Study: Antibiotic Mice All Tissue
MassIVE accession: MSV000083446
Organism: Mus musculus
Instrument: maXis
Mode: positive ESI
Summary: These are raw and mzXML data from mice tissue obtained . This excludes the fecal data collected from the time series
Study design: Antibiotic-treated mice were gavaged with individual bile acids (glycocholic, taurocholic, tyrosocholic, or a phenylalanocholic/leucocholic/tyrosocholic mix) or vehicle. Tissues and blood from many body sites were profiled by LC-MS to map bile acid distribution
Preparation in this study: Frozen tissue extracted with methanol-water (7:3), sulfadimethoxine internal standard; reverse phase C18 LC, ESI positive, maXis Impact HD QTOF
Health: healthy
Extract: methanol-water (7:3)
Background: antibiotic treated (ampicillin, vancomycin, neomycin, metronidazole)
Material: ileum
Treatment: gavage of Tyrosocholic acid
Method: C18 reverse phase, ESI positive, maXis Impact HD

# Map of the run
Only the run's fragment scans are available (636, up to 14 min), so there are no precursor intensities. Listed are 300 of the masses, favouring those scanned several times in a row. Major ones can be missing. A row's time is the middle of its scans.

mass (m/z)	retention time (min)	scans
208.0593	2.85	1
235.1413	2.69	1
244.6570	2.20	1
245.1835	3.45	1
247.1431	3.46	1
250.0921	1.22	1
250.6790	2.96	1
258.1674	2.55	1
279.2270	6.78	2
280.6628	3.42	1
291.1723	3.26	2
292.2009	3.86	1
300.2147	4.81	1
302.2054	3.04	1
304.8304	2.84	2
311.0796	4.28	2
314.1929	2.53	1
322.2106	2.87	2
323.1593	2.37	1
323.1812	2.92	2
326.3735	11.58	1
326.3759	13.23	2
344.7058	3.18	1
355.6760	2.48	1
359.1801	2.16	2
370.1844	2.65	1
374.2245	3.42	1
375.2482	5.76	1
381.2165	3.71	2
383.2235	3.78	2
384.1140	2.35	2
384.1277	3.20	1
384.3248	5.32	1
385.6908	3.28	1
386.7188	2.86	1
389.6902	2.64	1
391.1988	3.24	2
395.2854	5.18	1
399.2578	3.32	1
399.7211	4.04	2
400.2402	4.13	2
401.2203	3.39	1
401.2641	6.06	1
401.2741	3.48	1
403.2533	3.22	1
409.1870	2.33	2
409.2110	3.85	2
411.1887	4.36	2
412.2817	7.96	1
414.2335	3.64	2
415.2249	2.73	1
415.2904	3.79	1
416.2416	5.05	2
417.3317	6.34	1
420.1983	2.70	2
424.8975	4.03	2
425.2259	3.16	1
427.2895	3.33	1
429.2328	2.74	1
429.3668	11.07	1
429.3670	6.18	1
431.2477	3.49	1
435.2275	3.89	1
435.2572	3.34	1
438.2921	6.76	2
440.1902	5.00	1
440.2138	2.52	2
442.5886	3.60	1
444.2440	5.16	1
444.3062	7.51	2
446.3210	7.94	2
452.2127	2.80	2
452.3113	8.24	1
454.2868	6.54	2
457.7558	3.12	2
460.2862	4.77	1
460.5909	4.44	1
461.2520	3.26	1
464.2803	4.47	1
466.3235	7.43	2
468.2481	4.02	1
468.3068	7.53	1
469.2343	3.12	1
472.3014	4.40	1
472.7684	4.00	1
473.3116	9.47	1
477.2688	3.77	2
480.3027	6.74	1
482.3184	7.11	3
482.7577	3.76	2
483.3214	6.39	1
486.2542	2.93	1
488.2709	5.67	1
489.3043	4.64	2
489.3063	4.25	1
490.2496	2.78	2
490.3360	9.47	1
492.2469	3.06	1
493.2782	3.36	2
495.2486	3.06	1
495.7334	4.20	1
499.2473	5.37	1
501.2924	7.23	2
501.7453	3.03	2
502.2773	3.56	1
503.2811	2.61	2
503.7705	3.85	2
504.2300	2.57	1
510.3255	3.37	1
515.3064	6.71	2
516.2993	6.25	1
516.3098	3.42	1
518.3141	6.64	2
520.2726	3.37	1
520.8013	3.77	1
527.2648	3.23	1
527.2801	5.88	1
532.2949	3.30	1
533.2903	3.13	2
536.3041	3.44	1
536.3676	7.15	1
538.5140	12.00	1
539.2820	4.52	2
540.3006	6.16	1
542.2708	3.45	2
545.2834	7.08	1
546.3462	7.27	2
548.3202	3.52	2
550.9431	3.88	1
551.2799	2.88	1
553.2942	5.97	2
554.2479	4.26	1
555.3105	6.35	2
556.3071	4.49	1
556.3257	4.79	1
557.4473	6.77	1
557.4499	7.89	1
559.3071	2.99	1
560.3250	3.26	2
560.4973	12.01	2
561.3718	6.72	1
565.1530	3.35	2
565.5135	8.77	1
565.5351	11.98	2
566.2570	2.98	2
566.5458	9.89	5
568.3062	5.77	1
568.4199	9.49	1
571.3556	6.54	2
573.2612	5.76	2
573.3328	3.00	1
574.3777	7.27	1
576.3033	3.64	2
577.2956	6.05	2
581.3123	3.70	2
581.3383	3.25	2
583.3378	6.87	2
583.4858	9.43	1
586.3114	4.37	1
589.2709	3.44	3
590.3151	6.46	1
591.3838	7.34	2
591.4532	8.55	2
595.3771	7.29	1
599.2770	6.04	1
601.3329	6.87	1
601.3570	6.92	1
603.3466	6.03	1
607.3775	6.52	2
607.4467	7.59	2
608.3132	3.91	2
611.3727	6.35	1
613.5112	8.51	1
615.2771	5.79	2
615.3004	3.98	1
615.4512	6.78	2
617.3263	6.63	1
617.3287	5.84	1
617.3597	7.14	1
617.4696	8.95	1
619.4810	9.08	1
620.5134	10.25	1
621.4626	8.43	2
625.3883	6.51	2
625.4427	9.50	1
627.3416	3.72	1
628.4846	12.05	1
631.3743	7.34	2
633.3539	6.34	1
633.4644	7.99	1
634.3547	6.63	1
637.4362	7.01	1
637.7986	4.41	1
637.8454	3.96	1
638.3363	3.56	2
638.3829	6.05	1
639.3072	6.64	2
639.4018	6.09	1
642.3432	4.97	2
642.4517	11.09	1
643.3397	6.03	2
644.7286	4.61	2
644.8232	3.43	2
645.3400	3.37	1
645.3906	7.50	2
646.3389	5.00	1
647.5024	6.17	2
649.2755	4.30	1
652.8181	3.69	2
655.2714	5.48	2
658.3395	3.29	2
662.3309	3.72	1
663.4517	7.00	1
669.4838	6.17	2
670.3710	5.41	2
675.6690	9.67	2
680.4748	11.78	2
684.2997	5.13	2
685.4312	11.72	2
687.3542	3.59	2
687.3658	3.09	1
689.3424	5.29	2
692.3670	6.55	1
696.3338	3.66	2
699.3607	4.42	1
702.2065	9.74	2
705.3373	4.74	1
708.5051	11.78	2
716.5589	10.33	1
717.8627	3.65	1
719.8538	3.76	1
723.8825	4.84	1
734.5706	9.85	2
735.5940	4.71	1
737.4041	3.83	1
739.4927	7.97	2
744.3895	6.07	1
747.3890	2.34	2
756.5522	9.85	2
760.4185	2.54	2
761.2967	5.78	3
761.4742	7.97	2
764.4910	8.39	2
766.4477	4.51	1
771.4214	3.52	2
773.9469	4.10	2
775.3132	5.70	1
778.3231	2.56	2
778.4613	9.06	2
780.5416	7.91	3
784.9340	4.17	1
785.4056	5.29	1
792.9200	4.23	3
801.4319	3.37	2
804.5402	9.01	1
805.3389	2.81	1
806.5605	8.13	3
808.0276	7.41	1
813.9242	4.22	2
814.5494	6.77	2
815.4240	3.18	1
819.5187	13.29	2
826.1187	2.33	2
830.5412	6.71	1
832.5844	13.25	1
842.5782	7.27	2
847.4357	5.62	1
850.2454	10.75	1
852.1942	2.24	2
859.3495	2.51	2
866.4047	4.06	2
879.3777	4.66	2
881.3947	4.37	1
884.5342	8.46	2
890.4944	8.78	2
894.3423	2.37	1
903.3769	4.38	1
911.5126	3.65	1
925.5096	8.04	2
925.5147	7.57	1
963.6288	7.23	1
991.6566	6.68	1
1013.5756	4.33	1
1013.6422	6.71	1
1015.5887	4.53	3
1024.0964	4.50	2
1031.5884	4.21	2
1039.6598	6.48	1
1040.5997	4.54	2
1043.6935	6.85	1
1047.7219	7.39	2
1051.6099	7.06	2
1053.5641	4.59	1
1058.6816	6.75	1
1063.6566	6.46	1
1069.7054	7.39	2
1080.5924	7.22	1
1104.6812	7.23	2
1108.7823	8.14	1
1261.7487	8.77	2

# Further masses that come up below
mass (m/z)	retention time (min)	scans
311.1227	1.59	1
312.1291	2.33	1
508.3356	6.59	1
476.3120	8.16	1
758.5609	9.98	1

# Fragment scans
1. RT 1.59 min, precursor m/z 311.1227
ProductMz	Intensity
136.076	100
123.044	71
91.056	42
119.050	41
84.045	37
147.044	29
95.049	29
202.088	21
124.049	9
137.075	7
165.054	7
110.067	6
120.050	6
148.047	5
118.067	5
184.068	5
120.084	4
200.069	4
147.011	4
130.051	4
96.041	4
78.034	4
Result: [M+H]+ of C14H18N2O6, probably Glutamyltyrosine, NC(CCC(=O)NC(Cc1ccc(O)cc1)C(=O)O)C(=O)O. Class: Carboxylic acids and derivatives.
Structure candidates for C14H18N2O6 [M+H]+, most likely first:
- Glutamyltyrosine, NC(CCC(=O)NC(Cc1ccc(O)cc1)C(=O)O)C(=O)O, p=90%
- not listed, p=10%
Annotated peaks:
- 84.045 = C4H6NO+
- 95.049 = C6H7O+
- 119.050 = C8H7O+
- 123.044 = C7H7O2+
- 136.076 = C8H10NO+ tyrosine immonium
- 147.044 = C9H7O2+
- 165.054 = C9H9O3+
- 200.069 = C12H10NO2+

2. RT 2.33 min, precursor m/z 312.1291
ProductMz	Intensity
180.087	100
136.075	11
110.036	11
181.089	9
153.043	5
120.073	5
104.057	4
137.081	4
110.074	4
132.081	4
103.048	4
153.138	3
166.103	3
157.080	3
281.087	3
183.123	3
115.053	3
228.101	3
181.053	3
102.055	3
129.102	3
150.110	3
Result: [M+H]+ of C12H17N5O5, probably N2,N2-Dimethylguanosine, CN(C)c1nc2c(ncn2C2OC(CO)C(O)C2O)c(=O)[nH]1. Class: Purine nucleosides.
Structure candidates for C12H17N5O5 [M+H]+, most likely first:
- N2,N2-Dimethylguanosine, CN(C)c1nc2c(ncn2C2OC(CO)C(O)C2O)c(=O)[nH]1, p=82%
- not listed, p=18%
Annotated peaks:
- 110.036 = C6H6O2+•
- 136.075 = C8H10NO+
- 180.087 = C7H10N5O+

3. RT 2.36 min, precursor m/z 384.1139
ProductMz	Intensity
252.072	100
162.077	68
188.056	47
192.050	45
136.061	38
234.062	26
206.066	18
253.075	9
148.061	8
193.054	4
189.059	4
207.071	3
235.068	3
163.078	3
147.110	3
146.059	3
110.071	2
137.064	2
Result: C14H17N5O8, seen as [M+H]+. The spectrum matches S-N6-succinyladenosine, c1nc2c(NC(CC(=O)O)C(=O)O)ncnc2n1C1OC(CO)C(O)C1O (MSI level 2). (Purine nucleosides).
Annotated peaks:
- 252.072 = C9H10N5O4+

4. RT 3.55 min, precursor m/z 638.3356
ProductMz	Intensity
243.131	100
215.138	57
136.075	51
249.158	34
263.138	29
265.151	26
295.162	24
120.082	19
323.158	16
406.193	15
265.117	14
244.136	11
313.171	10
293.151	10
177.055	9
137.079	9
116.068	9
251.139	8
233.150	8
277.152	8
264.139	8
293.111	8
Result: C30H48N5O10+; most likely C30H47N5O10 as [M+H]+. No structure assigned.
Annotated peaks:
- 136.075 = C8H10NO+
- 177.055 = C10H9O3+
- 215.138 = C10H19N2O3+
- 233.150 = C10H21N2O4+
- 243.131 = C9H17N5O3+•
- 251.139 = C13H19N2O3+
- 263.138 = C14H19N2O3+
- 265.117 = C13H17N2O4+
- 265.151 = C9H21N4O5+
- 293.151 = C15H21N2O4+
- 323.158 = C16H23N2O5+
- 406.193 = C15H28N5O8+

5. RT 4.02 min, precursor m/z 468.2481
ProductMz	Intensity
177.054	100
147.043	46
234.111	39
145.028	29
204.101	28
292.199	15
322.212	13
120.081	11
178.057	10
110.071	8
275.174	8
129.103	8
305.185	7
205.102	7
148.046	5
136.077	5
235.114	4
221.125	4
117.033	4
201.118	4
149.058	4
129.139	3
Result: [M+H]+ of C26H33N3O5; a weak lead is COc1cc(C=CC(=O)NCCCCNCCCNC(=O)C=Cc2ccc(O)cc2)ccc1O or something close to it.
Structure candidates for C26H33N3O5 [M+H]+, most likely first:
- COc1cc(C=CC(=O)NCCCCNCCCNC(=O)C=Cc2ccc(O)cc2)ccc1O, p=7%
- COc1cc(C=CC(=O)NCCCNCCCCNC(=O)C=Cc2ccc(O)cc2)ccc1O, p=5%
- COc1cc(C=CC(=O)N(CCCCN)CCCNC(=O)C=Cc2ccc(O)cc2)ccc1O, p=4%
- COc1cc(C=CC(=O)N(CCCN)CCCCNC(=O)C=Cc2ccc(O)cc2)ccc1O, p=4%
- COc1cc(C=CC(=O)NCCCN(CCCCN)C(=O)C=Cc2ccc(O)cc2)ccc1O, p=3%
- not listed, p=77%
Annotated peaks:
- 110.071 = C5H8N3+
- 117.033 = C8H5O+
- 145.028 = C9H5O2+
- 147.043 = C9H7O2+
- 177.054 = C10H9O3+
- 204.101 = C12H14NO2+
- 234.111 = C13H16NO3+
- 275.174 = C16H23N2O2+
- 305.185 = C17H25N2O3+
- 322.212 = C17H28N3O3+

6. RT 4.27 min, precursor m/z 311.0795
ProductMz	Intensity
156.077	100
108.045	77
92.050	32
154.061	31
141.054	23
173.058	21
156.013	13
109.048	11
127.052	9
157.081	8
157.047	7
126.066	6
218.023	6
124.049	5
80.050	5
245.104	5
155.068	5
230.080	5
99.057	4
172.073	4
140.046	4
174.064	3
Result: C12H14N4O4S, seen as [M+H]+. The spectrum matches Sulfadimethoxine, COc1cc(NS(=O)(=O)c2ccc(N)cc2)nc(OC)n1 (MSI level 2). Could also be Sulfadoxine (COc1ncnc(NS(=O)(=O)c2ccc(N)cc2)c1OC). Belongs to Benzenoids > Benzene and substituted derivatives.
Annotated peaks:
- 80.050 = C5H6N+
- 92.050 = C6H6N+
- 108.045 = C6H6NO+
- 126.066 = C5H8N3O+
- 140.046 = C5H6N3O2+
- 141.054 = C7H9O3+
- 154.061 = C6H8N3O2+
- 156.077 = C6H10N3O2+
- 218.023 = C6H8N3O4S+
- 245.104 = C12H13N4O2+

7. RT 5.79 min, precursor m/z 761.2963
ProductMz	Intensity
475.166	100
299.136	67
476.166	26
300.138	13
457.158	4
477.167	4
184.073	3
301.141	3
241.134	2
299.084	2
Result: C39H45N4O12+; most likely C39H44N4O12 as [M+H]+. No structure assigned. Class: Tetrapyrroles and derivatives.
Structure candidates for C39H44N4O12 [M+H]+, most likely first:
- Bilirubin glucuronide, C=CC1=C(C)C(=Cc2[nH]c(Cc3[nH]c(C=C4NC(=O)C(C)=C4C=C)c(C)c3CCC(=O)O)c(CCC(=O)OC3OC(C(=O)O)C(O)C(O)C3O)c2C)NC1=O, p=22%
- mono(glucosyluronic acid)bilirubin, C=CC1=C(C)C(=Cc2[nH]c(Cc3[nH]c(C=C4NC(=O)C(C)=C4C=C)c(C)c3CCC(=O)OC3OC(C(=O)O)C(O)C(O)C3O)c(CCC(=O)O)c2C)NC1=O, p=13%
- C=CC1=C(C)C(=Cc2[nH]c(Cc3[nH]c(C=C4NC(=O)C(C)=C4C=C)c(C)c3CCC(=O)O)c(CCC(=O)OC3C(O)OC(C(=O)O)C(O)C3O)c2C)NC1=O, p=12%
- C=CC1=C(C)C(=Cc2[nH]c(Cc3[nH]c(C=C4NC(=O)C(C)=C4C=C)c(C)c3CCC(=O)OC3C(O)C(O)OC(C(=O)O)C3O)c(CCC(=O)O)c2C)NC1=O, p=4%
- C=CC1=C(C)C(=Cc2[nH]c(Cc3[nH]c(C=C4NC(=O)C(C)=C4C=C)c(C)c3CCC(=O)O)c(CCC(=O)OC3C(O)C(O)OC(C(=O)O)C3O)c2C)NC1=O, p=3%
- not listed, p=46%
Annotated peaks:
- 299.136 = C12H19N4O5+

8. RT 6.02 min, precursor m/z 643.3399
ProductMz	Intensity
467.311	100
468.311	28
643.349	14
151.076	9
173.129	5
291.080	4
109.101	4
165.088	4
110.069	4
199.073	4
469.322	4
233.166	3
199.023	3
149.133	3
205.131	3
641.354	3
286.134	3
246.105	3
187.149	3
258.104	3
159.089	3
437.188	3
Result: C34H52NaO10+; most likely C34H52O10 as [M+Na]+. No structure assigned.
Annotated peaks:
- 109.101 = C8H13+
- 151.076 = C9H11O2+
- 467.311 = C28H44NaO4+
- 643.349 = precursor

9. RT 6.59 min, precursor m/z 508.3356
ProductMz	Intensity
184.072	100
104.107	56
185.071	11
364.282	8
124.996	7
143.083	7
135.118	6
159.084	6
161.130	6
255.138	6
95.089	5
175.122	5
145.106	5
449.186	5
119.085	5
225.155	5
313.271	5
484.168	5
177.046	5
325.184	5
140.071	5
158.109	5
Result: Likely the lipid LPC 17:1 (C25H50NO7P, [M+H]+).
Annotated peaks:
- 104.107 = C5H14NO+
- 119.085 = C9H11+
- 140.071 = C7H10NO2+
- 184.072 = C5H15NO4P+
- 255.138 = C17H19O2+
- 313.271 = C19H37O3+

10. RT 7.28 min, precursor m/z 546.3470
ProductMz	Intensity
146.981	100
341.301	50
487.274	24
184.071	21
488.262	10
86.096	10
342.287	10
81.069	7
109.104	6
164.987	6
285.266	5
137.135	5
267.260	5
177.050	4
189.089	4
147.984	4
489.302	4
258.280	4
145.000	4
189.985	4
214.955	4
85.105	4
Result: C26H54NNaO7P+; most likely C26H54NO7P as [M+Na]+. No structure assigned. Class: Glycerophospholipids.
Annotated peaks:
- 81.069 = C6H9+
- 86.096 = C5H12N+
- 146.981 = C2H5NaO4P+
- 258.280 = C16H36NO+

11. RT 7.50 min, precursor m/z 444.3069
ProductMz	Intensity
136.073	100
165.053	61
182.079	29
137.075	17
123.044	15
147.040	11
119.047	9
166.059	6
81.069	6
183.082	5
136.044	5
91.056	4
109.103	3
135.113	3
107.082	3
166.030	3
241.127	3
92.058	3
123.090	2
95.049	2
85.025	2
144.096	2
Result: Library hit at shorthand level: FA 18:2 amide of tyrosine | C27H41NO4 | [M+H]+. (N-acyl amide).
Annotated peaks:
- 81.069 = C6H9+
- 95.049 = C6H7O+
- 123.044 = C7H7O2+

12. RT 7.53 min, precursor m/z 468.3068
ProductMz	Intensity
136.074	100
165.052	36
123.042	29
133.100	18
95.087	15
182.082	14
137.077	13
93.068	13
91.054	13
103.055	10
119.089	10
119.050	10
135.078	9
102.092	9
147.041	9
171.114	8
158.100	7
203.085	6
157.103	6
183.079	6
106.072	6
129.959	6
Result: A weak lead: FA 20:4 amide of tyrosine, C29H41NO4, [M+H]+. A better scan would help confirm this.
Annotated peaks:
- 91.054 = C7H7+
- 102.092 = C5H12NO+
- 103.055 = C8H7+
- 182.082 = C9H12NO3+
- 183.079 = C13H11O+
- 203.085 = C16H11+

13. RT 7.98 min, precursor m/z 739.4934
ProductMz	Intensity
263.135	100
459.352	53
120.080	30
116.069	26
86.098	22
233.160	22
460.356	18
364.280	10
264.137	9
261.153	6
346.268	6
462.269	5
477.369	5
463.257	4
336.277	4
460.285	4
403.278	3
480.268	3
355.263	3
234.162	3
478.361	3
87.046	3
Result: C42H67N4O7+; most likely C42H66N4O7 as [M+H]+. No structure assigned. Class: Carboxylic acids and derivatives.
Annotated peaks:
- 233.160 = C9H21N4O3+
- 263.135 = C9H19N4O5+
- 346.268 = C17H36N3O4+
- 364.280 = C17H38N3O5+
- 459.352 = C23H47N4O5+

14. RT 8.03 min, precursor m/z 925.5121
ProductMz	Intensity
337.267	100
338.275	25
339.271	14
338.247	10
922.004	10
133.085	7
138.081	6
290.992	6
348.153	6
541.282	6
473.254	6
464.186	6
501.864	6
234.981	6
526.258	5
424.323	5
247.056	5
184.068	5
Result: [M+H]+ of C45H82O15P2; a weak lead is CCCCCC=CCC=CCCCCCCCC(=O)OCC(O)COP(=O)(O)OCC(O)COP(=O)(O)OCC(O)COC(=O)CCCCCCCC=CCC=CCCCCC or something close to it. A better scan would help confirm this.
Structure candidates for C45H82O15P2 [M+H]+, most likely first:
- CCCCCC=CCC=CCCCCCCCC(=O)OCC(O)COP(=O)(O)OCC(O)COP(=O)(O)OCC(O)COC(=O)CCCCCCCC=CCC=CCCCCC, p=19%
- DLCL 36:4, CCCCCC=CC=CCCCCCCCCC(=O)OCC(O)COP(=O)(O)OCC(O)COP(=O)(O)OCC(O)COC(=O)CCCCCCCCC=CC=CCCCCC, p=5%
- CCC=CC=CC=CCCCCCCCCCC(=O)OCC(O)COP(=O)(O)OCC(O)COP(=O)(O)OCC(O)COC(=O)CCCCCCCCCC=CCCCCCC, p=4%
- CCC=CCC=CCC=CCCCCCCCC(=O)OCC(O)COP(=O)(O)OCC(O)COP(=O)(O)OCC(O)COC(=O)CCCCCCCCCC=CCCCCCC, p=3%
- CCC=CCC=CCC=CCCCCCCCC(=O)OCC(O)COP(=O)(O)OCC(O)COP(=O)(O)OCC(O)COC(=O)CCCCCCCC=CCCCCCCCC, p=3%
- not listed, p=66%
Annotated peaks:
- 133.085 = C6H13O3+
- 247.056 = C6H16O8P+

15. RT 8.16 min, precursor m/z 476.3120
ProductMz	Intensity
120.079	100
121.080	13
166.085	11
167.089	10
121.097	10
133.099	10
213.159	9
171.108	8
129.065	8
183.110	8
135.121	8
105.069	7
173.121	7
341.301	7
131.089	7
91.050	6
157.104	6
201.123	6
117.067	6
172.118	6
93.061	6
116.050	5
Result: A weak lead: FA 22:6 amide of phenylalanine, C31H41NO3, [M+H]+.
Annotated peaks:
- 105.069 = C8H9+
- 116.050 = C8H6N+
- 166.085 = C9H12NO2+

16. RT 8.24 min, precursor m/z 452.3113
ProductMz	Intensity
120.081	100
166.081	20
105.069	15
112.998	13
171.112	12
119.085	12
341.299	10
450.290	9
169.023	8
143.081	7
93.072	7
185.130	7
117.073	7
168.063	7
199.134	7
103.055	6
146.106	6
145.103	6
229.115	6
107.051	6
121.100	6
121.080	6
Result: A weak lead: FA 20:4 amide of phenylalanine, C29H41NO3, [M+H]+. A better scan would help confirm this.
Annotated peaks:
- 103.055 = C8H7+
- 105.069 = C8H9+
- 119.085 = C9H11+
- 121.100 = C9H13+

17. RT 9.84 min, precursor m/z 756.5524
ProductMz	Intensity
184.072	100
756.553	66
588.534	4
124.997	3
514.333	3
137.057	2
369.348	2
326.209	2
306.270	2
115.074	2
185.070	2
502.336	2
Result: phosphatidylcholine; PC 34:3; C42H78NO8P; [M+H]+.
Annotated peaks:
- 184.072 = C5H15NO4P+
- 756.553 = precursor

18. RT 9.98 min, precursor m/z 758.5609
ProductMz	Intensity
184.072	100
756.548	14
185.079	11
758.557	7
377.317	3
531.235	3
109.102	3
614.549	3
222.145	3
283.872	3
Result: Lipid PC 34:2 (C42H80NO8P, [M+H]+); chains and positions are not fixed.
Annotated peaks:
- 184.072 = C5H15NO4P+

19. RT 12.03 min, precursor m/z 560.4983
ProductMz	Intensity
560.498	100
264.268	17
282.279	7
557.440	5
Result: Likely the lipid Cer 34:1;O2 (C34H67NO3, [M+Na]+).
Annotated peaks:
- 264.268 = C18H34N+
- 282.279 = C18H36NO+
- 560.498 = precursor

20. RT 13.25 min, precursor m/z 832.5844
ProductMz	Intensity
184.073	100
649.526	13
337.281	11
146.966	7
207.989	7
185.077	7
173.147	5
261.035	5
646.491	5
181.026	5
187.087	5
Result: [M+H]+ of PC 40:7, C48H82NO8P (rule-based lipid annotation).
Annotated peaks:
- 181.026 = C5H10O5P+
- 184.073 = C5H15NO4P+

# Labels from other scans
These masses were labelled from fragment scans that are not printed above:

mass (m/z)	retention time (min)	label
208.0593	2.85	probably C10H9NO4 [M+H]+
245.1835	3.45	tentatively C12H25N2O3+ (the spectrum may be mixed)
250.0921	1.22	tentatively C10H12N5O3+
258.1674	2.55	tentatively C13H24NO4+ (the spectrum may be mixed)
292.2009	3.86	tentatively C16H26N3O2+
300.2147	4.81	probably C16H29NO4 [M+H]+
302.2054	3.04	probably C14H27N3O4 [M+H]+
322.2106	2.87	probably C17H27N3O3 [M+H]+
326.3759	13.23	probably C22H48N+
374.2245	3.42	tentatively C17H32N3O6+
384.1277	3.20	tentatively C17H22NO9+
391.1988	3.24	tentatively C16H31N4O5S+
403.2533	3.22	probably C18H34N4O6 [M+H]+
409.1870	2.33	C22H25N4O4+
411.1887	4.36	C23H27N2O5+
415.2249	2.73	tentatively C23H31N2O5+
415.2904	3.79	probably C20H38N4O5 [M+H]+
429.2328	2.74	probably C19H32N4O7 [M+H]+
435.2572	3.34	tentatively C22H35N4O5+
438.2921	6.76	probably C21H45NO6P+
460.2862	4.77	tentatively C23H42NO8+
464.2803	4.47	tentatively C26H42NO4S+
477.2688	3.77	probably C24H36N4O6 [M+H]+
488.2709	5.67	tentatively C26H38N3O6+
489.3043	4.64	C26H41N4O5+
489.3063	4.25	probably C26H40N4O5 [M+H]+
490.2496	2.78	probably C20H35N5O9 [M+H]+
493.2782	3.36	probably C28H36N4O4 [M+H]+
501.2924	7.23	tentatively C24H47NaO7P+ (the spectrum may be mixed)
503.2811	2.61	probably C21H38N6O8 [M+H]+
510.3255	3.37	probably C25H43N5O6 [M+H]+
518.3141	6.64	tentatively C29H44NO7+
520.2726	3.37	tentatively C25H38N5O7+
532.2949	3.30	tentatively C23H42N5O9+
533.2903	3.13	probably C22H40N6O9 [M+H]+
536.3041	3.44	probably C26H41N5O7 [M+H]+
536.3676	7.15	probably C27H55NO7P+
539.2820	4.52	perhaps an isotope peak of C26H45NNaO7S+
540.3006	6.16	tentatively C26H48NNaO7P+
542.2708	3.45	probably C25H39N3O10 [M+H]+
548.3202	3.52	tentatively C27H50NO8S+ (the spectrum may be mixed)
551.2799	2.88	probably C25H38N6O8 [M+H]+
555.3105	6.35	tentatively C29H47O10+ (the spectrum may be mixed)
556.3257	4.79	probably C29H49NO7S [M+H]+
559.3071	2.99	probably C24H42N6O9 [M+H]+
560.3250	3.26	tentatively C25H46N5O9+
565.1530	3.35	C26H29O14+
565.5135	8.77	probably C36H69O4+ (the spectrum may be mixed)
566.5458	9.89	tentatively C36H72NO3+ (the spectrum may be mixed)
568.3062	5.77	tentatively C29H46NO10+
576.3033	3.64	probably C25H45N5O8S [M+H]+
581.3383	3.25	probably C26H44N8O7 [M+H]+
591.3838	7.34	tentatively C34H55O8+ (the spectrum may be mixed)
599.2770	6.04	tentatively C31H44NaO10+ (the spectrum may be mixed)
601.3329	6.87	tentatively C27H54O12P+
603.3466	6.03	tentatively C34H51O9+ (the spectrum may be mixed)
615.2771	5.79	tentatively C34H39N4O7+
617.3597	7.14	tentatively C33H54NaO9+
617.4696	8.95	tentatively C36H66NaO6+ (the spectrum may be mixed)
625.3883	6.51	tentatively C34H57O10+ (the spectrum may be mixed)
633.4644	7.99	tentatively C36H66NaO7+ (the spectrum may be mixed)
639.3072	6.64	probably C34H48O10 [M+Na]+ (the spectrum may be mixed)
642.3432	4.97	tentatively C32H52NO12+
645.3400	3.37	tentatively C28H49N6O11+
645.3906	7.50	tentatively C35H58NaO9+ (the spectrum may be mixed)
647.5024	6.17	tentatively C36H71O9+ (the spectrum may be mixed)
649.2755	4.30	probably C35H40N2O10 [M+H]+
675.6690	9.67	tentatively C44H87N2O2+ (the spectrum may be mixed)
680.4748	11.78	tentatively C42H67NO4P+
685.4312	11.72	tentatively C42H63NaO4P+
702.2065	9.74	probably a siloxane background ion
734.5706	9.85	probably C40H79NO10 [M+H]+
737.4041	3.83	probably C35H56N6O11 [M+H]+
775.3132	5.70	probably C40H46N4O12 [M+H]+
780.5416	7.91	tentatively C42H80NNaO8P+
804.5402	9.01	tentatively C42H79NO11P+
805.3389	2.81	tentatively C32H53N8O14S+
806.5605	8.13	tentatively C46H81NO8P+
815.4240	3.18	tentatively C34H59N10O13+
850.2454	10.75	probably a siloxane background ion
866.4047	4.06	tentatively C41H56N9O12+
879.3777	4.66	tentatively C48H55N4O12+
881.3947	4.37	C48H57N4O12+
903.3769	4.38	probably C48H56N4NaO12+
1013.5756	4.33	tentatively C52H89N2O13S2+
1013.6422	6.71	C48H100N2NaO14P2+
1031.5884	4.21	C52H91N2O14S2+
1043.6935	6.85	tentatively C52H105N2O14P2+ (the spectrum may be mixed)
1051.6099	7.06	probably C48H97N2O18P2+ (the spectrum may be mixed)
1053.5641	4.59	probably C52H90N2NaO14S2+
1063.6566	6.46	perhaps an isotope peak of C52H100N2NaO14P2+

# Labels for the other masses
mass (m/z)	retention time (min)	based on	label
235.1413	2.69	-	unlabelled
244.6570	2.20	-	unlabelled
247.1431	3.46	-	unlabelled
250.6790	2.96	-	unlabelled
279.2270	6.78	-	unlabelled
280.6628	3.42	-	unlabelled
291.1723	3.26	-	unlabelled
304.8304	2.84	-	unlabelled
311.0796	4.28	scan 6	putatively Sulfadimethoxine or an isomer, C12H14N4O4S [M+H]+, often an added standard
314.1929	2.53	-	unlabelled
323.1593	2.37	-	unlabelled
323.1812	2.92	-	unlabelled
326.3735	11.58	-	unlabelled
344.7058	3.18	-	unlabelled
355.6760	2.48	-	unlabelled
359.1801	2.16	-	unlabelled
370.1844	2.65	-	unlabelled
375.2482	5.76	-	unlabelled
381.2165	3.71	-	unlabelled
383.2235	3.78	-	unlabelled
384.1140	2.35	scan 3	putatively S-N6-succinyladenosine, C14H17N5O8 [M+H]+
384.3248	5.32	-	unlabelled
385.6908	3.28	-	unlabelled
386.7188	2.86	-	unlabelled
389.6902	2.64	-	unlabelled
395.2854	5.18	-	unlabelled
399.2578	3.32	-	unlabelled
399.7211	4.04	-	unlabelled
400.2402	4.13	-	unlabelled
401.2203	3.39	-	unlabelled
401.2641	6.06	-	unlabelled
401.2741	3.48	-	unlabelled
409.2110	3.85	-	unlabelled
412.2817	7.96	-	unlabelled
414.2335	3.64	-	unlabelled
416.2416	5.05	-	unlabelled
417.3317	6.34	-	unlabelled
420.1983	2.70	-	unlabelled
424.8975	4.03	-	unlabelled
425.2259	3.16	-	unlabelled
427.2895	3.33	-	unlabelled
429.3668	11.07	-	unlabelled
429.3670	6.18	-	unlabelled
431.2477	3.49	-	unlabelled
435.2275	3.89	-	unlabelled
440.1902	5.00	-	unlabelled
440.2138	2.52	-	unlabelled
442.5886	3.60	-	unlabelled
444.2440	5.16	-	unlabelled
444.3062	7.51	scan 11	putatively FA 18:2 amide of tyrosine, C27H41NO4 [M+H]+
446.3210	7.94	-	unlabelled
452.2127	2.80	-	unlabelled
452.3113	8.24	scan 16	tentatively FA 20:4 amide of phenylalanine, C29H41NO3 [M+H]+
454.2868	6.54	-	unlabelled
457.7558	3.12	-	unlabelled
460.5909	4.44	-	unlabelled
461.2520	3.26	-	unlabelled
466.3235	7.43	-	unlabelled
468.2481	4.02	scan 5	tentatively COc1cc(C=CC(=O)NCCCCNCCCNC(=O)C=Cc2ccc(O)cc2)ccc1O or an isomer, C26H33N3O5 [M+H]+
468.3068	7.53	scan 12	tentatively FA 20:4 amide of tyrosine, C29H41NO4 [M+H]+
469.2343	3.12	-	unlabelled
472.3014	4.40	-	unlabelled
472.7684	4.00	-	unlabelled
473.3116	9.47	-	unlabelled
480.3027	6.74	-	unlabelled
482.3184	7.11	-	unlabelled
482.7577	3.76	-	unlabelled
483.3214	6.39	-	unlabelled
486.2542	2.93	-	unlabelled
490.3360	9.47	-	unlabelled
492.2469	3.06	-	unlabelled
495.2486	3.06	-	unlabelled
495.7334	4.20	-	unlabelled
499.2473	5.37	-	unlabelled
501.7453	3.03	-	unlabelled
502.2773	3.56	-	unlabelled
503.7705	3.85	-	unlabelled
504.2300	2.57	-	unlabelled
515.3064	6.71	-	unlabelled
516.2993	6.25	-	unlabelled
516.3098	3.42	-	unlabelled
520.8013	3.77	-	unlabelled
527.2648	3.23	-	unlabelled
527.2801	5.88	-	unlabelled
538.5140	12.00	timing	probably [M+H]+ of the molecule that gives 560.4973 (likely Cer 34:1;O2)
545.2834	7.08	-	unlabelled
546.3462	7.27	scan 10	probably C26H54NO7P [M+Na]+
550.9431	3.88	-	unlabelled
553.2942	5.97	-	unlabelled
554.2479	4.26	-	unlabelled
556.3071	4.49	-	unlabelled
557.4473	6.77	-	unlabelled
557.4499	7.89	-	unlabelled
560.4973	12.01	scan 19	likely Cer 34:1;O2, C34H67NO3 [M+Na]+
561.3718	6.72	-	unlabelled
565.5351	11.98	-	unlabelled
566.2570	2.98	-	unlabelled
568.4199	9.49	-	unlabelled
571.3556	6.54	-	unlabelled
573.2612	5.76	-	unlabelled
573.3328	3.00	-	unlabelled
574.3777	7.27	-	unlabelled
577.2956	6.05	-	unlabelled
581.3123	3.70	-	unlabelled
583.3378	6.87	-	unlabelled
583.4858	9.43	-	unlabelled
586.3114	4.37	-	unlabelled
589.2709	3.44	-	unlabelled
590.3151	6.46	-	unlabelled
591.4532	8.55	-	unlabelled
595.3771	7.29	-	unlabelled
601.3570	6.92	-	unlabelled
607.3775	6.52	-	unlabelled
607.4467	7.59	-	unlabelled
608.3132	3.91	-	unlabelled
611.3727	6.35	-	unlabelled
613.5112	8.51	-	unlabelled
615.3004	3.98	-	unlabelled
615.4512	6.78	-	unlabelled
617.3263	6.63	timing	probably [M+H]+ of the molecule that gives 639.3072 (C34H48O10)
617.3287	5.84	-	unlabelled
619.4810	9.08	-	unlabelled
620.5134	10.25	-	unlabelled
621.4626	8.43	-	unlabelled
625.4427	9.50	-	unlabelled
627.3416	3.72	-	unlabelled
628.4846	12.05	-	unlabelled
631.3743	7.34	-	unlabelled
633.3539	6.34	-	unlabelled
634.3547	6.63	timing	probably [M+NH4]+ of the molecule that gives 639.3072 (C34H48O10)
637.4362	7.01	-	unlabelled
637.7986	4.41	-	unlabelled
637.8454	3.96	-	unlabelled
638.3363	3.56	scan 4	probably C30H47N5O10 [M+H]+
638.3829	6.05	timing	probably [M+NH4]+ of the molecule that gives 643.3397 (C34H52O10)
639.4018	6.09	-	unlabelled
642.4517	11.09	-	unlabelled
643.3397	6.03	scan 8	probably C34H52O10 [M+Na]+
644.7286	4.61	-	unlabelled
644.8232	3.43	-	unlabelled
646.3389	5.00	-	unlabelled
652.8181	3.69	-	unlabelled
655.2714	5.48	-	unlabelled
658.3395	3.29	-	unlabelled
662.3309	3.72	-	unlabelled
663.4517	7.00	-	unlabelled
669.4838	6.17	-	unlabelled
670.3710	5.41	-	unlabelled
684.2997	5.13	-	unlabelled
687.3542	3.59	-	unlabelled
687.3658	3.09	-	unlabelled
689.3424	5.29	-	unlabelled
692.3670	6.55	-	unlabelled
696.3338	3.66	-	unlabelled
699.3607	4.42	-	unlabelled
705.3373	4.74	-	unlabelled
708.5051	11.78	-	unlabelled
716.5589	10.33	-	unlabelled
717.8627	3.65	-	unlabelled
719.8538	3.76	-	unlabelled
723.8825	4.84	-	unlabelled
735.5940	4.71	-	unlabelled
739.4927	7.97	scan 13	probably C42H66N4O7 [M+H]+
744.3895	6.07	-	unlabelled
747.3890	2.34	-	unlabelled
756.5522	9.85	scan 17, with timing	PC 34:3, C42H78NO8P [M+H]+, though it may just be [M+Na]+ of the molecule that gives 734.5706 (C40H79NO10)
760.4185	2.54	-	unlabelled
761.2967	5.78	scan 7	probably C39H44N4O12 [M+H]+
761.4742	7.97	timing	probably [M+Na]+ of the molecule that gives 739.4927 (C42H66N4O7)
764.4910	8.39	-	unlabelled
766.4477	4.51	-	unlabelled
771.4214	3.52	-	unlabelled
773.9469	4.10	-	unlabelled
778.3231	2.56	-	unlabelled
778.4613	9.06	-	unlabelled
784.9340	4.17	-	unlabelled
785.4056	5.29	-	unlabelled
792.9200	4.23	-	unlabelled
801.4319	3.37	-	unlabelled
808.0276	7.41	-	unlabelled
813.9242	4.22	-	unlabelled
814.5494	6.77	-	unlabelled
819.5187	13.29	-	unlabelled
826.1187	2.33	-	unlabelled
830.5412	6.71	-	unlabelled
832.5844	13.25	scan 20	PC 40:7, C48H82NO8P [M+H]+
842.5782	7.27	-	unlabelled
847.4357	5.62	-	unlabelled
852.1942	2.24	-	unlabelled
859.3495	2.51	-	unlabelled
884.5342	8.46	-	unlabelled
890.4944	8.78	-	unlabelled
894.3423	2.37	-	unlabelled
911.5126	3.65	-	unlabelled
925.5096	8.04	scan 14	tentatively CCCCCC=CCC=CCCCCCCCC(=O)OCC(O)COP(=O)(O)OCC(O)COP(=O)(O)OCC(O)COC(=O)CCCCCCCC=CCC=CCCCCC or an isomer, C45H82O15P2 [M+H]+
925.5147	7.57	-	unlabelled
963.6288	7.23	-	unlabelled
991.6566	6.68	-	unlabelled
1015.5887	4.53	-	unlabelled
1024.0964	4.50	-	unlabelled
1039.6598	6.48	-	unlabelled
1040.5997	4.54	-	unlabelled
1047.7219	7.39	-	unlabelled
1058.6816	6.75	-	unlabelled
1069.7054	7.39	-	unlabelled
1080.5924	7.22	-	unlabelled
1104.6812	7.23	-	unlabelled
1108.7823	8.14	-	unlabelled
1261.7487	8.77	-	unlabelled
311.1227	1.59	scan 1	likely Glutamyltyrosine, C14H18N2O6 [M+H]+
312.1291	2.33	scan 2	likely N2,N2-Dimethylguanosine, C12H17N5O5 [M+H]+
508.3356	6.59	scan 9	likely LPC 17:1, C25H50NO7P [M+H]+
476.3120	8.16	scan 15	tentatively FA 22:6 amide of phenylalanine, C31H41NO3 [M+H]+
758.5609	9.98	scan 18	PC 34:2, C42H80NO8P [M+H]+

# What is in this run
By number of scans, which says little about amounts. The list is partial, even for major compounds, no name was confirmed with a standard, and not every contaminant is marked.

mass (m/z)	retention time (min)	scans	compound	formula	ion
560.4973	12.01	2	likely Cer 34:1;O2	C34H67NO3	[M+Na]+
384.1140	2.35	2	putatively S-N6-succinyladenosine	C14H17N5O8	[M+H]+
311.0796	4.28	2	putatively Sulfadimethoxine or an isomer, often an added standard	C12H14N4O4S	[M+H]+
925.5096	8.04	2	tentatively CCCCCC=CCC=CCCCCCCCC(=O)OCC(O)COP(=O)(O)OCC(O)COP(=O)(O)OCC(O)COC(=O)CCCCCCCC=CCC=CCCCCC or an isomer	C45H82O15P2	[M+H]+
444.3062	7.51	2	putatively FA 18:2 amide of tyrosine	C27H41NO4	[M+H]+
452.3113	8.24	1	tentatively FA 20:4 amide of phenylalanine	C29H41NO3	[M+H]+
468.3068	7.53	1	tentatively FA 20:4 amide of tyrosine	C29H41NO4	[M+H]+
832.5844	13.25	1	PC 40:7	C48H82NO8P	[M+H]+
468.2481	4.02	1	tentatively COc1cc(C=CC(=O)NCCCCNCCCNC(=O)C=Cc2ccc(O)cc2)ccc1O or an isomer	C26H33N3O5	[M+H]+
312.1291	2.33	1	likely N2,N2-Dimethylguanosine	C12H17N5O5	[M+H]+
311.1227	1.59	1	likely Glutamyltyrosine	C14H18N2O6	[M+H]+
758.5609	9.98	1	PC 34:2	C42H80NO8P	[M+H]+
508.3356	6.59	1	likely LPC 17:1	C25H50NO7P	[M+H]+
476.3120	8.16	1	tentatively FA 22:6 amide of phenylalanine	C31H41NO3	[M+H]+